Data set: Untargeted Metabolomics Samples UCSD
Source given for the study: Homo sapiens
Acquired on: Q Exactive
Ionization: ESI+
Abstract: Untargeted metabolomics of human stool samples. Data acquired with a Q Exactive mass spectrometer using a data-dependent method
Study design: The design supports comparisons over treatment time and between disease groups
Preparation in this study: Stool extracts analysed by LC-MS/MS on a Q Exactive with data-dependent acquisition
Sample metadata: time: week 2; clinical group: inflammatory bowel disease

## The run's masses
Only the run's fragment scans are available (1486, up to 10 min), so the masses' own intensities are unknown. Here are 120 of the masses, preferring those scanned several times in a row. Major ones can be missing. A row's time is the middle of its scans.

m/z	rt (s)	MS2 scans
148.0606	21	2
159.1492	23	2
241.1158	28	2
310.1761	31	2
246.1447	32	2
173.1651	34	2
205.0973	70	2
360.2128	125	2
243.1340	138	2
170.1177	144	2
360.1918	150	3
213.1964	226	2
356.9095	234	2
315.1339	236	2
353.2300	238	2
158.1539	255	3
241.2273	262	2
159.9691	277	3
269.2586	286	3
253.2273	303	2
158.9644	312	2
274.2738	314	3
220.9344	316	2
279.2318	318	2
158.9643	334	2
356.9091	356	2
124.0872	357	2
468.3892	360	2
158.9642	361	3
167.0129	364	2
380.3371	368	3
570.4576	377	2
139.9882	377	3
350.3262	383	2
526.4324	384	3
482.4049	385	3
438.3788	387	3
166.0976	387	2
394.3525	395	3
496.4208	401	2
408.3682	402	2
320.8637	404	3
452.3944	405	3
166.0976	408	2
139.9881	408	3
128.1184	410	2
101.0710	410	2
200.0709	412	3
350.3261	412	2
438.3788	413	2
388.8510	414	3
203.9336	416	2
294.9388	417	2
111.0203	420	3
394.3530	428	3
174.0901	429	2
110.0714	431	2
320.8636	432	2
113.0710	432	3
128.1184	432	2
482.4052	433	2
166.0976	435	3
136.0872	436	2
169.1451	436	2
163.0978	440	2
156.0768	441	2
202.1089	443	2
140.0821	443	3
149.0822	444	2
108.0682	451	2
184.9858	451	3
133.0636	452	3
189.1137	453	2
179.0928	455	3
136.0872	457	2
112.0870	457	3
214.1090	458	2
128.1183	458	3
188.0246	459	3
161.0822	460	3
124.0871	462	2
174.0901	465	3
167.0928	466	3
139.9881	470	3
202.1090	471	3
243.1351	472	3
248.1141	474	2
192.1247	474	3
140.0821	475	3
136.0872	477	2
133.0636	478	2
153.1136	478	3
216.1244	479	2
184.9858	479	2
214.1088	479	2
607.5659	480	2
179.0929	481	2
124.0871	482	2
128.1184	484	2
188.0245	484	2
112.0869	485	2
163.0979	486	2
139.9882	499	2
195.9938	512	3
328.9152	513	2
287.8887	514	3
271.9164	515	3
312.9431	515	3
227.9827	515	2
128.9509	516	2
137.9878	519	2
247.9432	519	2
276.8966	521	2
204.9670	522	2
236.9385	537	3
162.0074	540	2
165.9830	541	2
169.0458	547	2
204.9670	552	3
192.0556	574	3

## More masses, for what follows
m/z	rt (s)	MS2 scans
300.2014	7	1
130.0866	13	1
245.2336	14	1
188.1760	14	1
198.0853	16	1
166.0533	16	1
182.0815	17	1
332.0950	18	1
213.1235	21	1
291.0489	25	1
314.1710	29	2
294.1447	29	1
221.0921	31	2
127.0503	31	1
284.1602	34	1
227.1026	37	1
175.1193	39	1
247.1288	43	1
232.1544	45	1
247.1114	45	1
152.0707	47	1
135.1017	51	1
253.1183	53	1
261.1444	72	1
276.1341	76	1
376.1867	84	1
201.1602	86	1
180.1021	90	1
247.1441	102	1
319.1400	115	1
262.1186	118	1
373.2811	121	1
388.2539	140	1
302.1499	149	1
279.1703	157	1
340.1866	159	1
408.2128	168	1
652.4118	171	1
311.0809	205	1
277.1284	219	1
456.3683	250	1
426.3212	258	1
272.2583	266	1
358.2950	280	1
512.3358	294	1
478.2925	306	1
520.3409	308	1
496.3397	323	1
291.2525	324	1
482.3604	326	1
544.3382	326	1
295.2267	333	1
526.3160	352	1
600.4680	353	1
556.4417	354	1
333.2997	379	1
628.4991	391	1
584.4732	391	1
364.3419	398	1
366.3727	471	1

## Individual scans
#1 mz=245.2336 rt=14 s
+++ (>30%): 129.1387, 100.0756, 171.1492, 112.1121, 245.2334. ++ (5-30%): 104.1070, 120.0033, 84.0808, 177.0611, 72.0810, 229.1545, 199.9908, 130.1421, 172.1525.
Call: Tentative: N1-acetylspermine (C12H28N4O, [M+H]+), CC(=O)NCCCNCCCCNCCCN, or a close isomer. Compound class: Organic acids and derivatives / Carboxylic acids and derivatives.
Peaks:
  245.2334 precursor
  171.1492 C9H19N2O+ (loss of C3H10N2)
  129.1387 C7H17N2+
  112.1121 C7H14N+
  100.0756 C5H10NO+
  84.0808 C5H10N+
  72.0810 C4H10N+

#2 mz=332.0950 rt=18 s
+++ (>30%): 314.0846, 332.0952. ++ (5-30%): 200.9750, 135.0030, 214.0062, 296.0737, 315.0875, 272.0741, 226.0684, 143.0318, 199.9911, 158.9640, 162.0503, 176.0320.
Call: Tentatively N-acetylneuraminate, CC(=O)NC1C(O)CC(O)(C(=O)O)OC1C(O)C(O)CO (C11H19NO9, [M+Na]+).
Peaks:
  332.0952 precursor
  314.0846 C11H17NNaO8+ (loss of H2O)
  272.0741 C9H15NNaO7+ (loss of C2H4O2)
  226.0684 C8H13NNaO5+
  143.0318 C4H8NaO4+
Chance of each structure for C11H19NO9 [M+Na]+:
  N-acetylneuraminate, CC(=O)NC1C(O)CC(O)(C(=O)O)OC1C(O)C(O)CO, p=58%
  other, p=42%

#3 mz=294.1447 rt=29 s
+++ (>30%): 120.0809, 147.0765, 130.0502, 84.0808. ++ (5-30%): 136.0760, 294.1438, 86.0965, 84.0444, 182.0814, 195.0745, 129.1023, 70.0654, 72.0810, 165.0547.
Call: C14H19N3O4, [M+H]+: Phe-Gln or an isomer (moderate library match). NC(=O)CCC(NC(=O)C(N)Cc1ccccc1)C(=O)O. Compound class: Carboxylic acids and derivatives.
Peaks:
  294.1438 precursor
  147.0765 C5H11N2O3+
  136.0760 C8H10NO+
  130.0502 C5H8NO3+
  129.1023 C6H13N2O+
  120.0809 C8H10N+
  84.0444 C4H6NO+

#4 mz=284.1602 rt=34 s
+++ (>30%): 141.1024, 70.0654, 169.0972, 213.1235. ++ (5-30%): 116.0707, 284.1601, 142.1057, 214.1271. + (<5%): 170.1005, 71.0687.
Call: Likely Ala-Pro-Pro, CC(N)C(=O)N1CCCC1C(=O)N1CCCC1C(=O)O or a close isomer (C13H21N3O4, [M+H]+).
Peaks:
  284.1601 precursor
  213.1235 C10H17N2O3+ (loss of C3H5NO)
  169.0972 C8H13N2O2+
  141.1024 C7H13N2O+
  116.0707 C5H10NO2+
  70.0654 C4H8N+

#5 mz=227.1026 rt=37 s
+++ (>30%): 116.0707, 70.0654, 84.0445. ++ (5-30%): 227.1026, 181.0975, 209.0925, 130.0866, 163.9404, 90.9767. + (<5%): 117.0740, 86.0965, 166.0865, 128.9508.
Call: Level 2: PyroGlu-Pro | C10H14N2O4 | [M+H]+ | O=C1CCC(C(=O)N2CCCC2C(=O)O)N1 No standard was run, so an isomer is possible. Compound class: Organic acids and derivatives / Carboxylic acids and derivatives.
Peaks:
  227.1026 precursor
  209.0925 C10H13N2O3+ (loss of H2O)
  181.0975 C9H13N2O2+ (loss of CH2O2)
  166.0865 C9H12NO2+ (loss of CH3NO2)
  116.0707 C5H10NO2+
  86.0965 C5H12N+
  84.0445 C4H6NO+ (piece *C1CCC(=O)N1)
  70.0654 C4H8N+ pyrrolinium (proline/pyrrolidine immonium)

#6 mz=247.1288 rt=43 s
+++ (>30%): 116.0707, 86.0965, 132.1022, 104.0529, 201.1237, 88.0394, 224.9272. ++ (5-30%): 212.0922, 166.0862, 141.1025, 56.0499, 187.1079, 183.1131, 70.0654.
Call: [M+H]+ of C10H18N2O5; a weak lead is Asp-Ile, CCC(C)C(NC(=O)C(N)CC(=O)O)C(=O)O or something close to it. Likely class: Carboxylic acids and derivatives.
Peaks:
  212.0922 C10H14NO4+ (loss of H2O + NH3)
  201.1237 C9H17N2O3+ (loss of CH2O2)
  187.1079 C8H15N2O3+ (loss of C2H4O2)
  183.1131 C9H15N2O2+ (loss of CH2O2 + H2O)
  166.0862 C9H12NO2+
  141.1025 C7H13N2O+
  132.1022 C6H14NO2+
  116.0707 C5H10NO2+
  88.0394 C3H6NO2+
  86.0965 C5H12N+
  70.0654 C4H8N+
  56.0499 C3H6N+

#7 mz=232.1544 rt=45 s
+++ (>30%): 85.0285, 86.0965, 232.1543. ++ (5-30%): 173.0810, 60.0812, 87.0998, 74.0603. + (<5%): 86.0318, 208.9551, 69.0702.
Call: Level 3: CAR 4:0 | C11H21NO4 | [M+H]+. The spectrum gives chain length, not branching or attachment site.
Peaks:
  232.1543 precursor
  173.0810 C8H13O4+ (loss of C3H9N)
  86.0965 C5H12N+
  85.0285 C4H5O2+
  74.0603 C3H8NO+
  60.0812 C3H10N+

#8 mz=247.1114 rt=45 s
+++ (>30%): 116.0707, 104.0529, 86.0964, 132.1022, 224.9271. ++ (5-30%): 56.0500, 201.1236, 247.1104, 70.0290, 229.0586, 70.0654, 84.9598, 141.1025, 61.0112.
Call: Likely Methionylproline, CSCCC(N)C(=O)N1CCCC1C(=O)O or a close isomer (C10H18N2O3S, [M+H]+). Likely class: Carboxylic acids and derivatives.
Peaks:
  247.1104 precursor
  201.1236 C9H17N2O3+ (loss of CH2S)
  141.1025 C7H13N2O+
  132.1022 C6H14NO2+
  116.0707 C5H10NO2+
  104.0529 C4H10NS+
  86.0964 C5H12N+
  70.0654 C4H8N+
  70.0290 C3H4NO+
  61.0112 C2H5S+
  56.0500 C3H6N+

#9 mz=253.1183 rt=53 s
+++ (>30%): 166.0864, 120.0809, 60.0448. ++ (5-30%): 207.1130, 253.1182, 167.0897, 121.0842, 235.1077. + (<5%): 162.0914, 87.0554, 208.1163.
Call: [M+H]+ of Ser-phe (C12H16N2O4); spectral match. NC(CO)C(=O)NC(Cc1ccccc1)C(=O)O. Class: Carboxylic acids and derivatives.
Peaks:
  253.1182 precursor
  235.1077 C12H15N2O3+ (loss of H2O)
  207.1130 C11H15N2O2+ (loss of CH2O2)
  166.0864 C9H12NO2+ (piece *NC(Cc1ccccc1)C(=O)O)
  162.0914 C10H12NO+ (loss of C2H5NO3)
  120.0809 C8H10N+ phenylalanine immonium
  87.0554 C3H7N2O+
  60.0448 C2H6NO+

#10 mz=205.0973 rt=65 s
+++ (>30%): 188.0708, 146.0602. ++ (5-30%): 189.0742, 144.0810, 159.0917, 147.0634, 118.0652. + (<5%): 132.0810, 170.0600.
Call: [M+H]+ of Tryptophan (C11H12N2O2); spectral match. NC(Cc1c[nH]c2ccccc12)C(=O)O The spectrum does not separate it from O=C(O)CNCc1c[nH]c2ccccc12. Class: Indoles and derivatives.
Peaks:
  188.0708 C11H10NO2+ (loss of NH3)
  170.0600 C11H8NO+ (loss of H2O + NH3)
  159.0917 C10H11N2+ (loss of CH2O2)
  146.0602 C9H8NO+ (loss of C2H5NO)
  144.0810 C10H10N+ (loss of CH3NO2)
  132.0810 C9H10N+ (loss of C2H3NO2)
  118.0652 C8H8N+ (loss of C3H5NO2)

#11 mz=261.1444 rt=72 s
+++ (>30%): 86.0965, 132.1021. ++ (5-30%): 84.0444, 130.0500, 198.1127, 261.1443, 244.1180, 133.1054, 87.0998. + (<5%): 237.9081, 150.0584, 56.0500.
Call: [M+H]+, C11H20N2O5, CC(C)CC(N=C(O)CCC(N)C(=O)O)C(=O)O, gamma-Glutamylleucine [level 2] No standard was run, so an isomer is possible. Compound class: Carboxylic acids and derivatives.
Peaks:
  261.1443 precursor
  244.1180 C11H18NO5+ (loss of NH3)
  198.1127 C10H16NO3+ (loss of CH5NO2)
  132.1021 C6H14NO2+
  130.0500 C5H8NO3+
  86.0965 C5H12N+
  84.0444 C4H6NO+
  56.0500 C3H6N+

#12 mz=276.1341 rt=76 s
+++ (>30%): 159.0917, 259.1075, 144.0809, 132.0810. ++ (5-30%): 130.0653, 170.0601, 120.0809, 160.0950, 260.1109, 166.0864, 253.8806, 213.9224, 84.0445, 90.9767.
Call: Likely tryptophylalanine, CC(NC(=O)C(N)Cc1c[nH]c2ccccc12)C(=O)O or a close isomer (C14H17N3O3, [M+H]+). Likely class: Carboxylic acids and derivatives.
Peaks:
  259.1075 C14H15N2O3+ (loss of NH3)
  170.0601 C11H8NO+
  166.0864 C9H12NO2+
  159.0917 C10H11N2+
  144.0809 C10H10N+
  132.0810 C9H10N+
  130.0653 C9H8N+
  120.0809 C8H10N+
  84.0445 C4H6NO+

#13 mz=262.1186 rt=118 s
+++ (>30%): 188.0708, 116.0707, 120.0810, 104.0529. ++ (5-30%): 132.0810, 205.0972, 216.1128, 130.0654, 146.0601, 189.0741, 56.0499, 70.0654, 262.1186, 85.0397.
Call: Likely Glycyl-tryptophan, NCC(=O)NC(Cc1c[nH]c2ccccc12)C(=O)O or a close isomer (C13H15N3O3, [M+H]+). Likely class: Carboxylic acids and derivatives.
Peaks:
  262.1186 precursor
  216.1128 C12H14N3O+ (loss of CH2O2)
  205.0972 C11H13N2O2+ (loss of C2H3NO)
  188.0708 C11H10NO2+ (loss of C2H6N2O)
  146.0601 C9H8NO+
  132.0810 C9H10N+
  130.0654 C9H8N+
  120.0810 C8H10N+
  116.0707 C5H10NO2+
  85.0397 C3H5N2O+
  70.0654 C4H8N+
  56.0499 C3H6N+

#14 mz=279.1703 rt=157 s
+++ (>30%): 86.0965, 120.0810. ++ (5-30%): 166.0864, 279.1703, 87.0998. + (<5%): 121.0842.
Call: [M+H]+ of C15H22N2O3; a weak lead is H-Leu-Phe-OH, CC(C)CC(N)C(=O)NC(Cc1ccccc1)C(=O)O or something close to it. Likely class: Carboxylic acids and derivatives.
Peaks:
  279.1703 precursor
  166.0864 C9H12NO2+
  120.0810 C8H10N+
  86.0965 C5H12N+

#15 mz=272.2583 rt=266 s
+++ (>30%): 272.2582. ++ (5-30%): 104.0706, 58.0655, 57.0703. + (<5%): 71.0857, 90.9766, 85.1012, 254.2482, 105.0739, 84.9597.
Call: Likely 2-(Dodecyldimethylammonio)acetate, CCCCCCCCCCCC[N+](C)(C)CC(=O)[O-] or a close isomer (C16H33NO2, [M+H]+). Likely class: Carboxylic acids and derivatives.
Peaks:
  272.2582 precursor
  254.2482 C16H32NO+ (loss of H2O)
  104.0706 C4H10NO2+
  85.1012 C6H13+
  71.0857 C5H11+
  58.0655 C3H8N+
  57.0703 C4H9+

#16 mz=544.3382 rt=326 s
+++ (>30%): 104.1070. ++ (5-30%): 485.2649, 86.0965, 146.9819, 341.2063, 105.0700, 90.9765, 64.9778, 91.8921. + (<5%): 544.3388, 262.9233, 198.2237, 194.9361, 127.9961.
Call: Tentatively the lipid LPC 18:1 (C26H52NO7P, [M+Na]+).
Peaks:
  544.3388 precursor
  485.2649 C23H43NaO7P+ (loss of C3H9N)
  146.9819 C2H5NaO4P+
  127.9961 C2H3NNaO4+
  105.0700 C8H9+
  104.1070 C5H14NO+
  86.0965 C5H12N+

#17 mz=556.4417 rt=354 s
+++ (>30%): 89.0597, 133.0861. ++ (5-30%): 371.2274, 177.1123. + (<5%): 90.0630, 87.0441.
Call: Likely Octaethylene glycol monododecyl ether, CCCCCCCCCCCCOCCOCCOCCOCCOCCOCCOCCOCCO or a close isomer (C28H58O9, [M+NH4]+). Likely class: Organooxygen compounds.
Peaks:
  371.2274 C16H35O9+
  177.1123 C8H17O4+
  133.0861 C6H13O3+
  89.0597 C4H9O2+

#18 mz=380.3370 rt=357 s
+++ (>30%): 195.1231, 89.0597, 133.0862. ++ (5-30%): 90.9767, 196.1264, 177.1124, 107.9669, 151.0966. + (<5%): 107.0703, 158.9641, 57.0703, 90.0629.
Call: [M+NH4]+ of C20H42O5; a weak lead is 3,6,9,12-Tetraoxatetracosan-1-ol, CCCCCCCCCCCCOCCOCCOCCOCCO or something close to it. Likely class: Organooxygen compounds.
Peaks:
  195.1231 C8H19O5+
  151.0966 C6H15O4+
  107.0703 C4H11O3+

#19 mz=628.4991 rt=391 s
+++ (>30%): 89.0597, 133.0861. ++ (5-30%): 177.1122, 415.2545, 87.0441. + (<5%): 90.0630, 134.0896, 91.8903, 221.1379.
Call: [M+NH4]+ of C32H66O10; a weak lead is CCCCCCCCCCCCCCOCCOCCOCCOCCOCCOCCOCCOCCOCCO or something close to it. Likely class: Organooxygen compounds.
Peaks:
  415.2545 C18H39O10+
  177.1122 C8H17O4+
  133.0861 C6H13O3+
  89.0597 C4H9O2+
  87.0441 C4H7O2+

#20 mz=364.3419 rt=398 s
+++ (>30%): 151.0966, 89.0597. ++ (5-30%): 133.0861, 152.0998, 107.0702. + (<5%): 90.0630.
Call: [M+NH4]+ of C20H42O4; a weak lead is 2-[2-(2-tetradecoxyethoxy)ethoxy]ethanol, CCCCCCCCCCCCCCOCCOCCOCCO or something close to it. Likely class: Organooxygen compounds.
Peaks:
  151.0966 C6H15O4+
  107.0702 C4H11O3+

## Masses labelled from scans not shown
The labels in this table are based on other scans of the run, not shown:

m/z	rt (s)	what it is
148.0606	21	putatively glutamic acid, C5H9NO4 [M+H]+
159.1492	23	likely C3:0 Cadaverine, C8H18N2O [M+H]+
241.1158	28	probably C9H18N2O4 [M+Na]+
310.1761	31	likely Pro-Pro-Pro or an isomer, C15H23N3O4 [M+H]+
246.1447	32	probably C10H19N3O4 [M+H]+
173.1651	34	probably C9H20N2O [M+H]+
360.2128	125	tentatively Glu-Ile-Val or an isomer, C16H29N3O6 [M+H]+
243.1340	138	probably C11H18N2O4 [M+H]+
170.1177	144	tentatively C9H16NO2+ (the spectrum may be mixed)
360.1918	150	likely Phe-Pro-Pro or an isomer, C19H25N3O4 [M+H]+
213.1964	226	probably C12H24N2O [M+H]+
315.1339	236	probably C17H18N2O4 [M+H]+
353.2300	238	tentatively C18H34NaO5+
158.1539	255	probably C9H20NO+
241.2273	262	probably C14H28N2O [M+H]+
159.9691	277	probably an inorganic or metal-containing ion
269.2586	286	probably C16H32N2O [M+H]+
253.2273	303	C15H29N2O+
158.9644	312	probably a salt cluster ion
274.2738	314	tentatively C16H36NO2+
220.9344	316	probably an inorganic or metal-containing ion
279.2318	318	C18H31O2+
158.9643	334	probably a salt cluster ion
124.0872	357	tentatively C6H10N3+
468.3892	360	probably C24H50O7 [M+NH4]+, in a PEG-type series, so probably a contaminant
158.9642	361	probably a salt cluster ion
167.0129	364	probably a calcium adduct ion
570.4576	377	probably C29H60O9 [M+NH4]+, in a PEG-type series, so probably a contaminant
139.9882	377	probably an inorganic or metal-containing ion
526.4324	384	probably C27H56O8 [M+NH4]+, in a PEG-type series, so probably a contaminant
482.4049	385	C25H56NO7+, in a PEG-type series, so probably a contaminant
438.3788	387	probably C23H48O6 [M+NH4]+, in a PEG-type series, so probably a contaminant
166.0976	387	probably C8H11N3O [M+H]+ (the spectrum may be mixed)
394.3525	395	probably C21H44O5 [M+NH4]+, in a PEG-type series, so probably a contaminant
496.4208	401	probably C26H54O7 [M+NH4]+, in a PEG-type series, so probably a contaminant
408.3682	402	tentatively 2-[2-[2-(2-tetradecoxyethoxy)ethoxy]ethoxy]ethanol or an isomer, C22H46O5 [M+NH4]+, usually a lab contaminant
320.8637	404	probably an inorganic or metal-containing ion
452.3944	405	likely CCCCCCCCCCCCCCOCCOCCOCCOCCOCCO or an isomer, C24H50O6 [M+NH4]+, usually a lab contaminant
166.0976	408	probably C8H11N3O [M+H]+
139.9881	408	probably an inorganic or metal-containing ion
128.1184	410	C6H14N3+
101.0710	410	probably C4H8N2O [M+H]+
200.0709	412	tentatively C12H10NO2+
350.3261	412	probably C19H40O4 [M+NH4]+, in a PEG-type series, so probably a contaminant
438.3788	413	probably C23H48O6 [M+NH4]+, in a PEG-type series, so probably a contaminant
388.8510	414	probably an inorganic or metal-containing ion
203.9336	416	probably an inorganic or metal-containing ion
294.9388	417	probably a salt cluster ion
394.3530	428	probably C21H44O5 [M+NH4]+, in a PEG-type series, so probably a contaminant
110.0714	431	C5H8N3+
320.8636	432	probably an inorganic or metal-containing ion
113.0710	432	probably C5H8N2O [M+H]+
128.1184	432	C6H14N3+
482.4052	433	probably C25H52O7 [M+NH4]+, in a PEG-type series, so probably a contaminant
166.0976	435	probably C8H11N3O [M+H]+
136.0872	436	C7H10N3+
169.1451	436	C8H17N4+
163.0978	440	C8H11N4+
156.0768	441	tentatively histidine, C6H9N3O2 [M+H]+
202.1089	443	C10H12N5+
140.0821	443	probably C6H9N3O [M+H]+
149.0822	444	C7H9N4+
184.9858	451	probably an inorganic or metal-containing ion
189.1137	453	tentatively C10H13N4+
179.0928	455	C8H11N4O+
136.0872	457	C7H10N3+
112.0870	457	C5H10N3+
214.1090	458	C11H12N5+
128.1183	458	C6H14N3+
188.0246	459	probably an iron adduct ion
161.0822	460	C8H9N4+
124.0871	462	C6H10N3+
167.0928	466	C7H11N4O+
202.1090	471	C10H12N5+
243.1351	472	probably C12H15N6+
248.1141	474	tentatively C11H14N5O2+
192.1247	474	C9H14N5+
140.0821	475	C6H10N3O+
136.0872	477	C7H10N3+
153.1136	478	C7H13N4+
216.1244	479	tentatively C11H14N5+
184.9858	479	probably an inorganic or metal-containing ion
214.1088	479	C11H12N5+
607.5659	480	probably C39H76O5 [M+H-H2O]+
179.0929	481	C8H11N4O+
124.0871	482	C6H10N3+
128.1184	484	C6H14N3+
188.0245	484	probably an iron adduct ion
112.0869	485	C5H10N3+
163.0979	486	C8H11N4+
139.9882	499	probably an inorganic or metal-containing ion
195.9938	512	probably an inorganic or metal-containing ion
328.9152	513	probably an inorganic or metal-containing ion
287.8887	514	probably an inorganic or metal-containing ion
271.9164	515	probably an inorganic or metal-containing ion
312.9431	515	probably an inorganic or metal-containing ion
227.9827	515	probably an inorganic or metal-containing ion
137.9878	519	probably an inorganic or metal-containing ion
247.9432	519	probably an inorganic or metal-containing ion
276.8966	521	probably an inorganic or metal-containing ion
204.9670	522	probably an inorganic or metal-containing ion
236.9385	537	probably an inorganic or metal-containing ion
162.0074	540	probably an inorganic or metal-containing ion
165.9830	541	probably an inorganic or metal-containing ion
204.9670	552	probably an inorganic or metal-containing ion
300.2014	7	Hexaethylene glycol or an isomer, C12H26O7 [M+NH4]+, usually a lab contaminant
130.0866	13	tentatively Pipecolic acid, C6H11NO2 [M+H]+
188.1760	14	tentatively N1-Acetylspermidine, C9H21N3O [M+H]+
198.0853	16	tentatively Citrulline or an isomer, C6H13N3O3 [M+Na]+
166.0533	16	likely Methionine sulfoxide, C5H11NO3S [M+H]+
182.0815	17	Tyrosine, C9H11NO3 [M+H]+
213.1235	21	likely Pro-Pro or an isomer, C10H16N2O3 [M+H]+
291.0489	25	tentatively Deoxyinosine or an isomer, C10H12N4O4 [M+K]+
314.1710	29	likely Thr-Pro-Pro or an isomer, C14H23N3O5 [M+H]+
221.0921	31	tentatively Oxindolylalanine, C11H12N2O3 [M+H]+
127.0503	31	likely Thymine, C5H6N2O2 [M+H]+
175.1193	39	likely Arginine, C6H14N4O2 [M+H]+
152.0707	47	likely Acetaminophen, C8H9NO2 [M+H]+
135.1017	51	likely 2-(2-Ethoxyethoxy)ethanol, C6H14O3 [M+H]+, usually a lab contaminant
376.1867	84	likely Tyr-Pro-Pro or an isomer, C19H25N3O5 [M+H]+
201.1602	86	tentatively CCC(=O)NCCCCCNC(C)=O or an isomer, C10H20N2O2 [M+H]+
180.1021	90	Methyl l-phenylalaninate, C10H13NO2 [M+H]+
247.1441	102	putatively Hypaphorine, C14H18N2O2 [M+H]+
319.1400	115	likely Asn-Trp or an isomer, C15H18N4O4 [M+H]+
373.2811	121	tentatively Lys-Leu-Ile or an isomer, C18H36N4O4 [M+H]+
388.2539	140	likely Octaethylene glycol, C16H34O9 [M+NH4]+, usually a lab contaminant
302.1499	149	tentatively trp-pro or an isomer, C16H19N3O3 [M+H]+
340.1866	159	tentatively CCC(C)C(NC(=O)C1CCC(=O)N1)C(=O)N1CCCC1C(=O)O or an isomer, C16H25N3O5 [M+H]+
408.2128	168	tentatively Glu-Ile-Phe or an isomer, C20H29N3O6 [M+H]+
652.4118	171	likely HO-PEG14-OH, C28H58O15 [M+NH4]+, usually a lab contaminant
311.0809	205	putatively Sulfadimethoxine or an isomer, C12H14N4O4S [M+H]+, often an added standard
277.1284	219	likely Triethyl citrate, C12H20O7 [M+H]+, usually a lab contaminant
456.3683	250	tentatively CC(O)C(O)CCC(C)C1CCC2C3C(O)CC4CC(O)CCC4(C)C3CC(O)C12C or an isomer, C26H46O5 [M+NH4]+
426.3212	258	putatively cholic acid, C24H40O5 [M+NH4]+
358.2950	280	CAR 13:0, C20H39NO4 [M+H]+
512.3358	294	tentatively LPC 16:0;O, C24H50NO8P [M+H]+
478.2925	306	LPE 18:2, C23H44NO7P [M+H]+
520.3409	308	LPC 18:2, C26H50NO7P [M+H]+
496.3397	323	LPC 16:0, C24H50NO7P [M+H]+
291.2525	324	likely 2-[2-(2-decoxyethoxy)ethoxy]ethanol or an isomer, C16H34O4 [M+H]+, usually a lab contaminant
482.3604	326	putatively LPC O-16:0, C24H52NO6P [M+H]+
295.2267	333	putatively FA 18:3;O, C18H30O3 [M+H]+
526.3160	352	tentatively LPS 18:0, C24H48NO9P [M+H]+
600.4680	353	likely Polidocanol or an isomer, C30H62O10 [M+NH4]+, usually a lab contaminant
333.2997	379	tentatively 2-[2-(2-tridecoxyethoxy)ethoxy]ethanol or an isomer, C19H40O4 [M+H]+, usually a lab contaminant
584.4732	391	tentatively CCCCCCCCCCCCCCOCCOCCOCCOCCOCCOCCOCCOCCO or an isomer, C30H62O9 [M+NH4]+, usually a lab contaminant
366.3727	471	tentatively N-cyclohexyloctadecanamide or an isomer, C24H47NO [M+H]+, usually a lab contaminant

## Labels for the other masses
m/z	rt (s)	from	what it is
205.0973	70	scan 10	putatively Tryptophan or an isomer, C11H12N2O2 [M+H]+
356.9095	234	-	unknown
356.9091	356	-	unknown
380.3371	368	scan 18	tentatively 3,6,9,12-Tetraoxatetracosan-1-ol or an isomer, C20H42O5 [M+NH4]+, usually a lab contaminant
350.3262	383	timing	probably [M+NH4]+ of the molecule that gives 333.2997 (tentatively 2-[2-(2-tridecoxyethoxy)ethoxy]ethanol or an isomer), usually a lab contaminant
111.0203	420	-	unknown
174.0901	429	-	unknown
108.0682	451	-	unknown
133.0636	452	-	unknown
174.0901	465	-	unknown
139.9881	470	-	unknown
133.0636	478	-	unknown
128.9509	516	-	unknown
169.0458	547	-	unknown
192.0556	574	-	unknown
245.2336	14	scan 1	tentatively N1-acetylspermine or an isomer, C12H28N4O [M+H]+
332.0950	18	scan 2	tentatively N-acetylneuraminate, C11H19NO9 [M+Na]+
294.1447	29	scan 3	tentatively Phe-Gln or an isomer, C14H19N3O4 [M+H]+
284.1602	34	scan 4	likely Ala-Pro-Pro or an isomer, C13H21N3O4 [M+H]+
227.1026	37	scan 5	putatively PyroGlu-Pro, C10H14N2O4 [M+H]+
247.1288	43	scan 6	tentatively Asp-Ile or an isomer, C10H18N2O5 [M+H]+
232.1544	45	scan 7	CAR 4:0, C11H21NO4 [M+H]+
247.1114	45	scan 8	likely Methionylproline or an isomer, C10H18N2O3S [M+H]+
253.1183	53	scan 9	putatively Ser-phe, C12H16N2O4 [M+H]+
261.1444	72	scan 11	putatively gamma-Glutamylleucine or an isomer, C11H20N2O5 [M+H]+
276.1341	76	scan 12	likely tryptophylalanine or an isomer, C14H17N3O3 [M+H]+
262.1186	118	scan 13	likely Glycyl-tryptophan or an isomer, C13H15N3O3 [M+H]+
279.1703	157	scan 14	tentatively H-Leu-Phe-OH or an isomer, C15H22N2O3 [M+H]+
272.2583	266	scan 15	likely 2-(Dodecyldimethylammonio)acetate or an isomer, C16H33NO2 [M+H]+, usually a lab contaminant
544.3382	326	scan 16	tentatively LPC 18:1, C26H52NO7P [M+Na]+
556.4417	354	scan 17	likely Octaethylene glycol monododecyl ether or an isomer, C28H58O9 [M+NH4]+, usually a lab contaminant
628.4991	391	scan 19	tentatively CCCCCCCCCCCCCCOCCOCCOCCOCCOCCOCCOCCOCCOCCO or an isomer, C32H66O10 [M+NH4]+, usually a lab contaminant
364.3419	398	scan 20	tentatively 2-[2-(2-tetradecoxyethoxy)ethoxy]ethanol or an isomer, C20H42O4 [M+NH4]+, usually a lab contaminant

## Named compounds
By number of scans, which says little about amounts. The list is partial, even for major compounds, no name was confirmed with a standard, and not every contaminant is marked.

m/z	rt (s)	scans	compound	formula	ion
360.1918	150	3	likely Phe-Pro-Pro or an isomer	C19H25N3O4	[M+H]+
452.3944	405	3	likely CCCCCCCCCCCCCCOCCOCCOCCOCCOCCO or an isomer, usually a lab contaminant	C24H50O6	[M+NH4]+
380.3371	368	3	tentatively 3,6,9,12-Tetraoxatetracosan-1-ol or an isomer, usually a lab contaminant	C20H42O5	[M+NH4]+
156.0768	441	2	tentatively histidine	C6H9N3O2	[M+H]+
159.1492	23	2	likely C3:0 Cadaverine	C8H18N2O	[M+H]+
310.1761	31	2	likely Pro-Pro-Pro or an isomer	C15H23N3O4	[M+H]+
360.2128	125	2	tentatively Glu-Ile-Val or an isomer	C16H29N3O6	[M+H]+
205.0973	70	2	putatively Tryptophan or an isomer	C11H12N2O2	[M+H]+
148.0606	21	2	putatively glutamic acid	C5H9NO4	[M+H]+
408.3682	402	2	tentatively 2-[2-[2-(2-tetradecoxyethoxy)ethoxy]ethoxy]ethanol or an isomer, usually a lab contaminant	C22H46O5	[M+NH4]+
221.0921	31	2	tentatively Oxindolylalanine	C11H12N2O3	[M+H]+
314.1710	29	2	likely Thr-Pro-Pro or an isomer	C14H23N3O5	[M+H]+
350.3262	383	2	tentatively 2-[2-(2-tridecoxyethoxy)ethoxy]ethanol or an isomer, usually a lab contaminant	C19H40O4	probably [M+NH4]+
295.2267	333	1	putatively FA 18:3;O	C18H30O3	[M+H]+
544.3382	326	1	tentatively LPC 18:1	C26H52NO7P	[M+Na]+
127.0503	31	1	likely Thymine	C5H6N2O2	[M+H]+
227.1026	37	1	putatively PyroGlu-Pro	C10H14N2O4	[M+H]+
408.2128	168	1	tentatively Glu-Ile-Phe or an isomer	C20H29N3O6	[M+H]+
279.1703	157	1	tentatively H-Leu-Phe-OH or an isomer	C15H22N2O3	[M+H]+
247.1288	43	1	tentatively Asp-Ile or an isomer	C10H18N2O5	[M+H]+
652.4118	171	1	likely HO-PEG14-OH, usually a lab contaminant	C28H58O15	[M+NH4]+
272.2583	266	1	likely 2-(Dodecyldimethylammonio)acetate or an isomer, usually a lab contaminant	C16H33NO2	[M+H]+
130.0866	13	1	tentatively Pipecolic acid	C6H11NO2	[M+H]+
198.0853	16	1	tentatively Citrulline or an isomer	C6H13N3O3	[M+Na]+
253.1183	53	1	putatively Ser-phe	C12H16N2O4	[M+H]+
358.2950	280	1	CAR 13:0	C20H39NO4	[M+H]+
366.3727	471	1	tentatively N-cyclohexyloctadecanamide or an isomer, usually a lab contaminant	C24H47NO	[M+H]+
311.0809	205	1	putatively Sulfadimethoxine or an isomer, often an added standard	C12H14N4O4S	[M+H]+
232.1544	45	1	CAR 4:0	C11H21NO4	[M+H]+
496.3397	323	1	LPC 16:0	C24H50NO7P	[M+H]+
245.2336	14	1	tentatively N1-acetylspermine or an isomer	C12H28N4O	[M+H]+
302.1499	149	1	tentatively trp-pro or an isomer	C16H19N3O3	[M+H]+
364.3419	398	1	tentatively 2-[2-(2-tetradecoxyethoxy)ethoxy]ethanol or an isomer, usually a lab contaminant	C20H42O4	[M+NH4]+
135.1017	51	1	likely 2-(2-Ethoxyethoxy)ethanol, usually a lab contaminant	C6H14O3	[M+H]+
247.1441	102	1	putatively Hypaphorine	C14H18N2O2	[M+H]+
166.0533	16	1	likely Methionine sulfoxide	C5H11NO3S	[M+H]+
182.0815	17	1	Tyrosine	C9H11NO3	[M+H]+
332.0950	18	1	tentatively N-acetylneuraminate	C11H19NO9	[M+Na]+
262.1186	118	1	likely Glycyl-tryptophan or an isomer	C13H15N3O3	[M+H]+
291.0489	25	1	tentatively Deoxyinosine or an isomer	C10H12N4O4	[M+K]+
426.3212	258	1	putatively cholic acid	C24H40O5	[M+NH4]+
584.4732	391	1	tentatively CCCCCCCCCCCCCCOCCOCCOCCOCCOCCOCCOCCOCCO or an isomer, usually a lab contaminant	C30H62O9	[M+NH4]+
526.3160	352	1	tentatively LPS 18:0	C24H48NO9P	[M+H]+
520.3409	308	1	LPC 18:2	C26H50NO7P	[M+H]+
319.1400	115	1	likely Asn-Trp or an isomer	C15H18N4O4	[M+H]+
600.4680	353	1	likely Polidocanol or an isomer, usually a lab contaminant	C30H62O10	[M+NH4]+
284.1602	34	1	likely Ala-Pro-Pro or an isomer	C13H21N3O4	[M+H]+
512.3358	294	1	tentatively LPC 16:0;O	C24H50NO8P	[M+H]+
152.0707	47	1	likely Acetaminophen	C8H9NO2	[M+H]+
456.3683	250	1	tentatively CC(O)C(O)CCC(C)C1CCC2C3C(O)CC4CC(O)CCC4(C)C3CC(O)C12C or an isomer	C26H46O5	[M+NH4]+
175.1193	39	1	likely Arginine	C6H14N4O2	[M+H]+
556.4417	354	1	likely Octaethylene glycol monododecyl ether or an isomer, usually a lab contaminant	C28H58O9	[M+NH4]+
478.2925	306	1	LPE 18:2	C23H44NO7P	[M+H]+
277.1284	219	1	likely Triethyl citrate, usually a lab contaminant	C12H20O7	[M+H]+
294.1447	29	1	tentatively Phe-Gln or an isomer	C14H19N3O4	[M+H]+
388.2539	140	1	likely Octaethylene glycol, usually a lab contaminant	C16H34O9	[M+NH4]+
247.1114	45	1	likely Methionylproline or an isomer	C10H18N2O3S	[M+H]+
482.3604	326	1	putatively LPC O-16:0	C24H52NO6P	[M+H]+
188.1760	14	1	tentatively N1-Acetylspermidine	C9H21N3O	[M+H]+
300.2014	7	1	Hexaethylene glycol or an isomer, usually a lab contaminant	C12H26O7	[M+NH4]+
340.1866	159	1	tentatively CCC(C)C(NC(=O)C1CCC(=O)N1)C(=O)N1CCCC1C(=O)O or an isomer	C16H25N3O5	[M+H]+
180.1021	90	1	Methyl l-phenylalaninate	C10H13NO2	[M+H]+
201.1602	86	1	tentatively CCC(=O)NCCCCCNC(C)=O or an isomer	C10H20N2O2	[M+H]+
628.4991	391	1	tentatively CCCCCCCCCCCCCCOCCOCCOCCOCCOCCOCCOCCOCCOCCO or an isomer, usually a lab contaminant	C32H66O10	[M+NH4]+
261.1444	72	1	putatively gamma-Glutamylleucine or an isomer	C11H20N2O5	[M+H]+
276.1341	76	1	likely tryptophylalanine or an isomer	C14H17N3O3	[M+H]+
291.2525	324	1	likely 2-[2-(2-decoxyethoxy)ethoxy]ethanol or an isomer, usually a lab contaminant	C16H34O4	[M+H]+
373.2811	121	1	tentatively Lys-Leu-Ile or an isomer	C18H36N4O4	[M+H]+
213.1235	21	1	likely Pro-Pro or an isomer	C10H16N2O3	[M+H]+
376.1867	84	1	likely Tyr-Pro-Pro or an isomer	C19H25N3O5	[M+H]+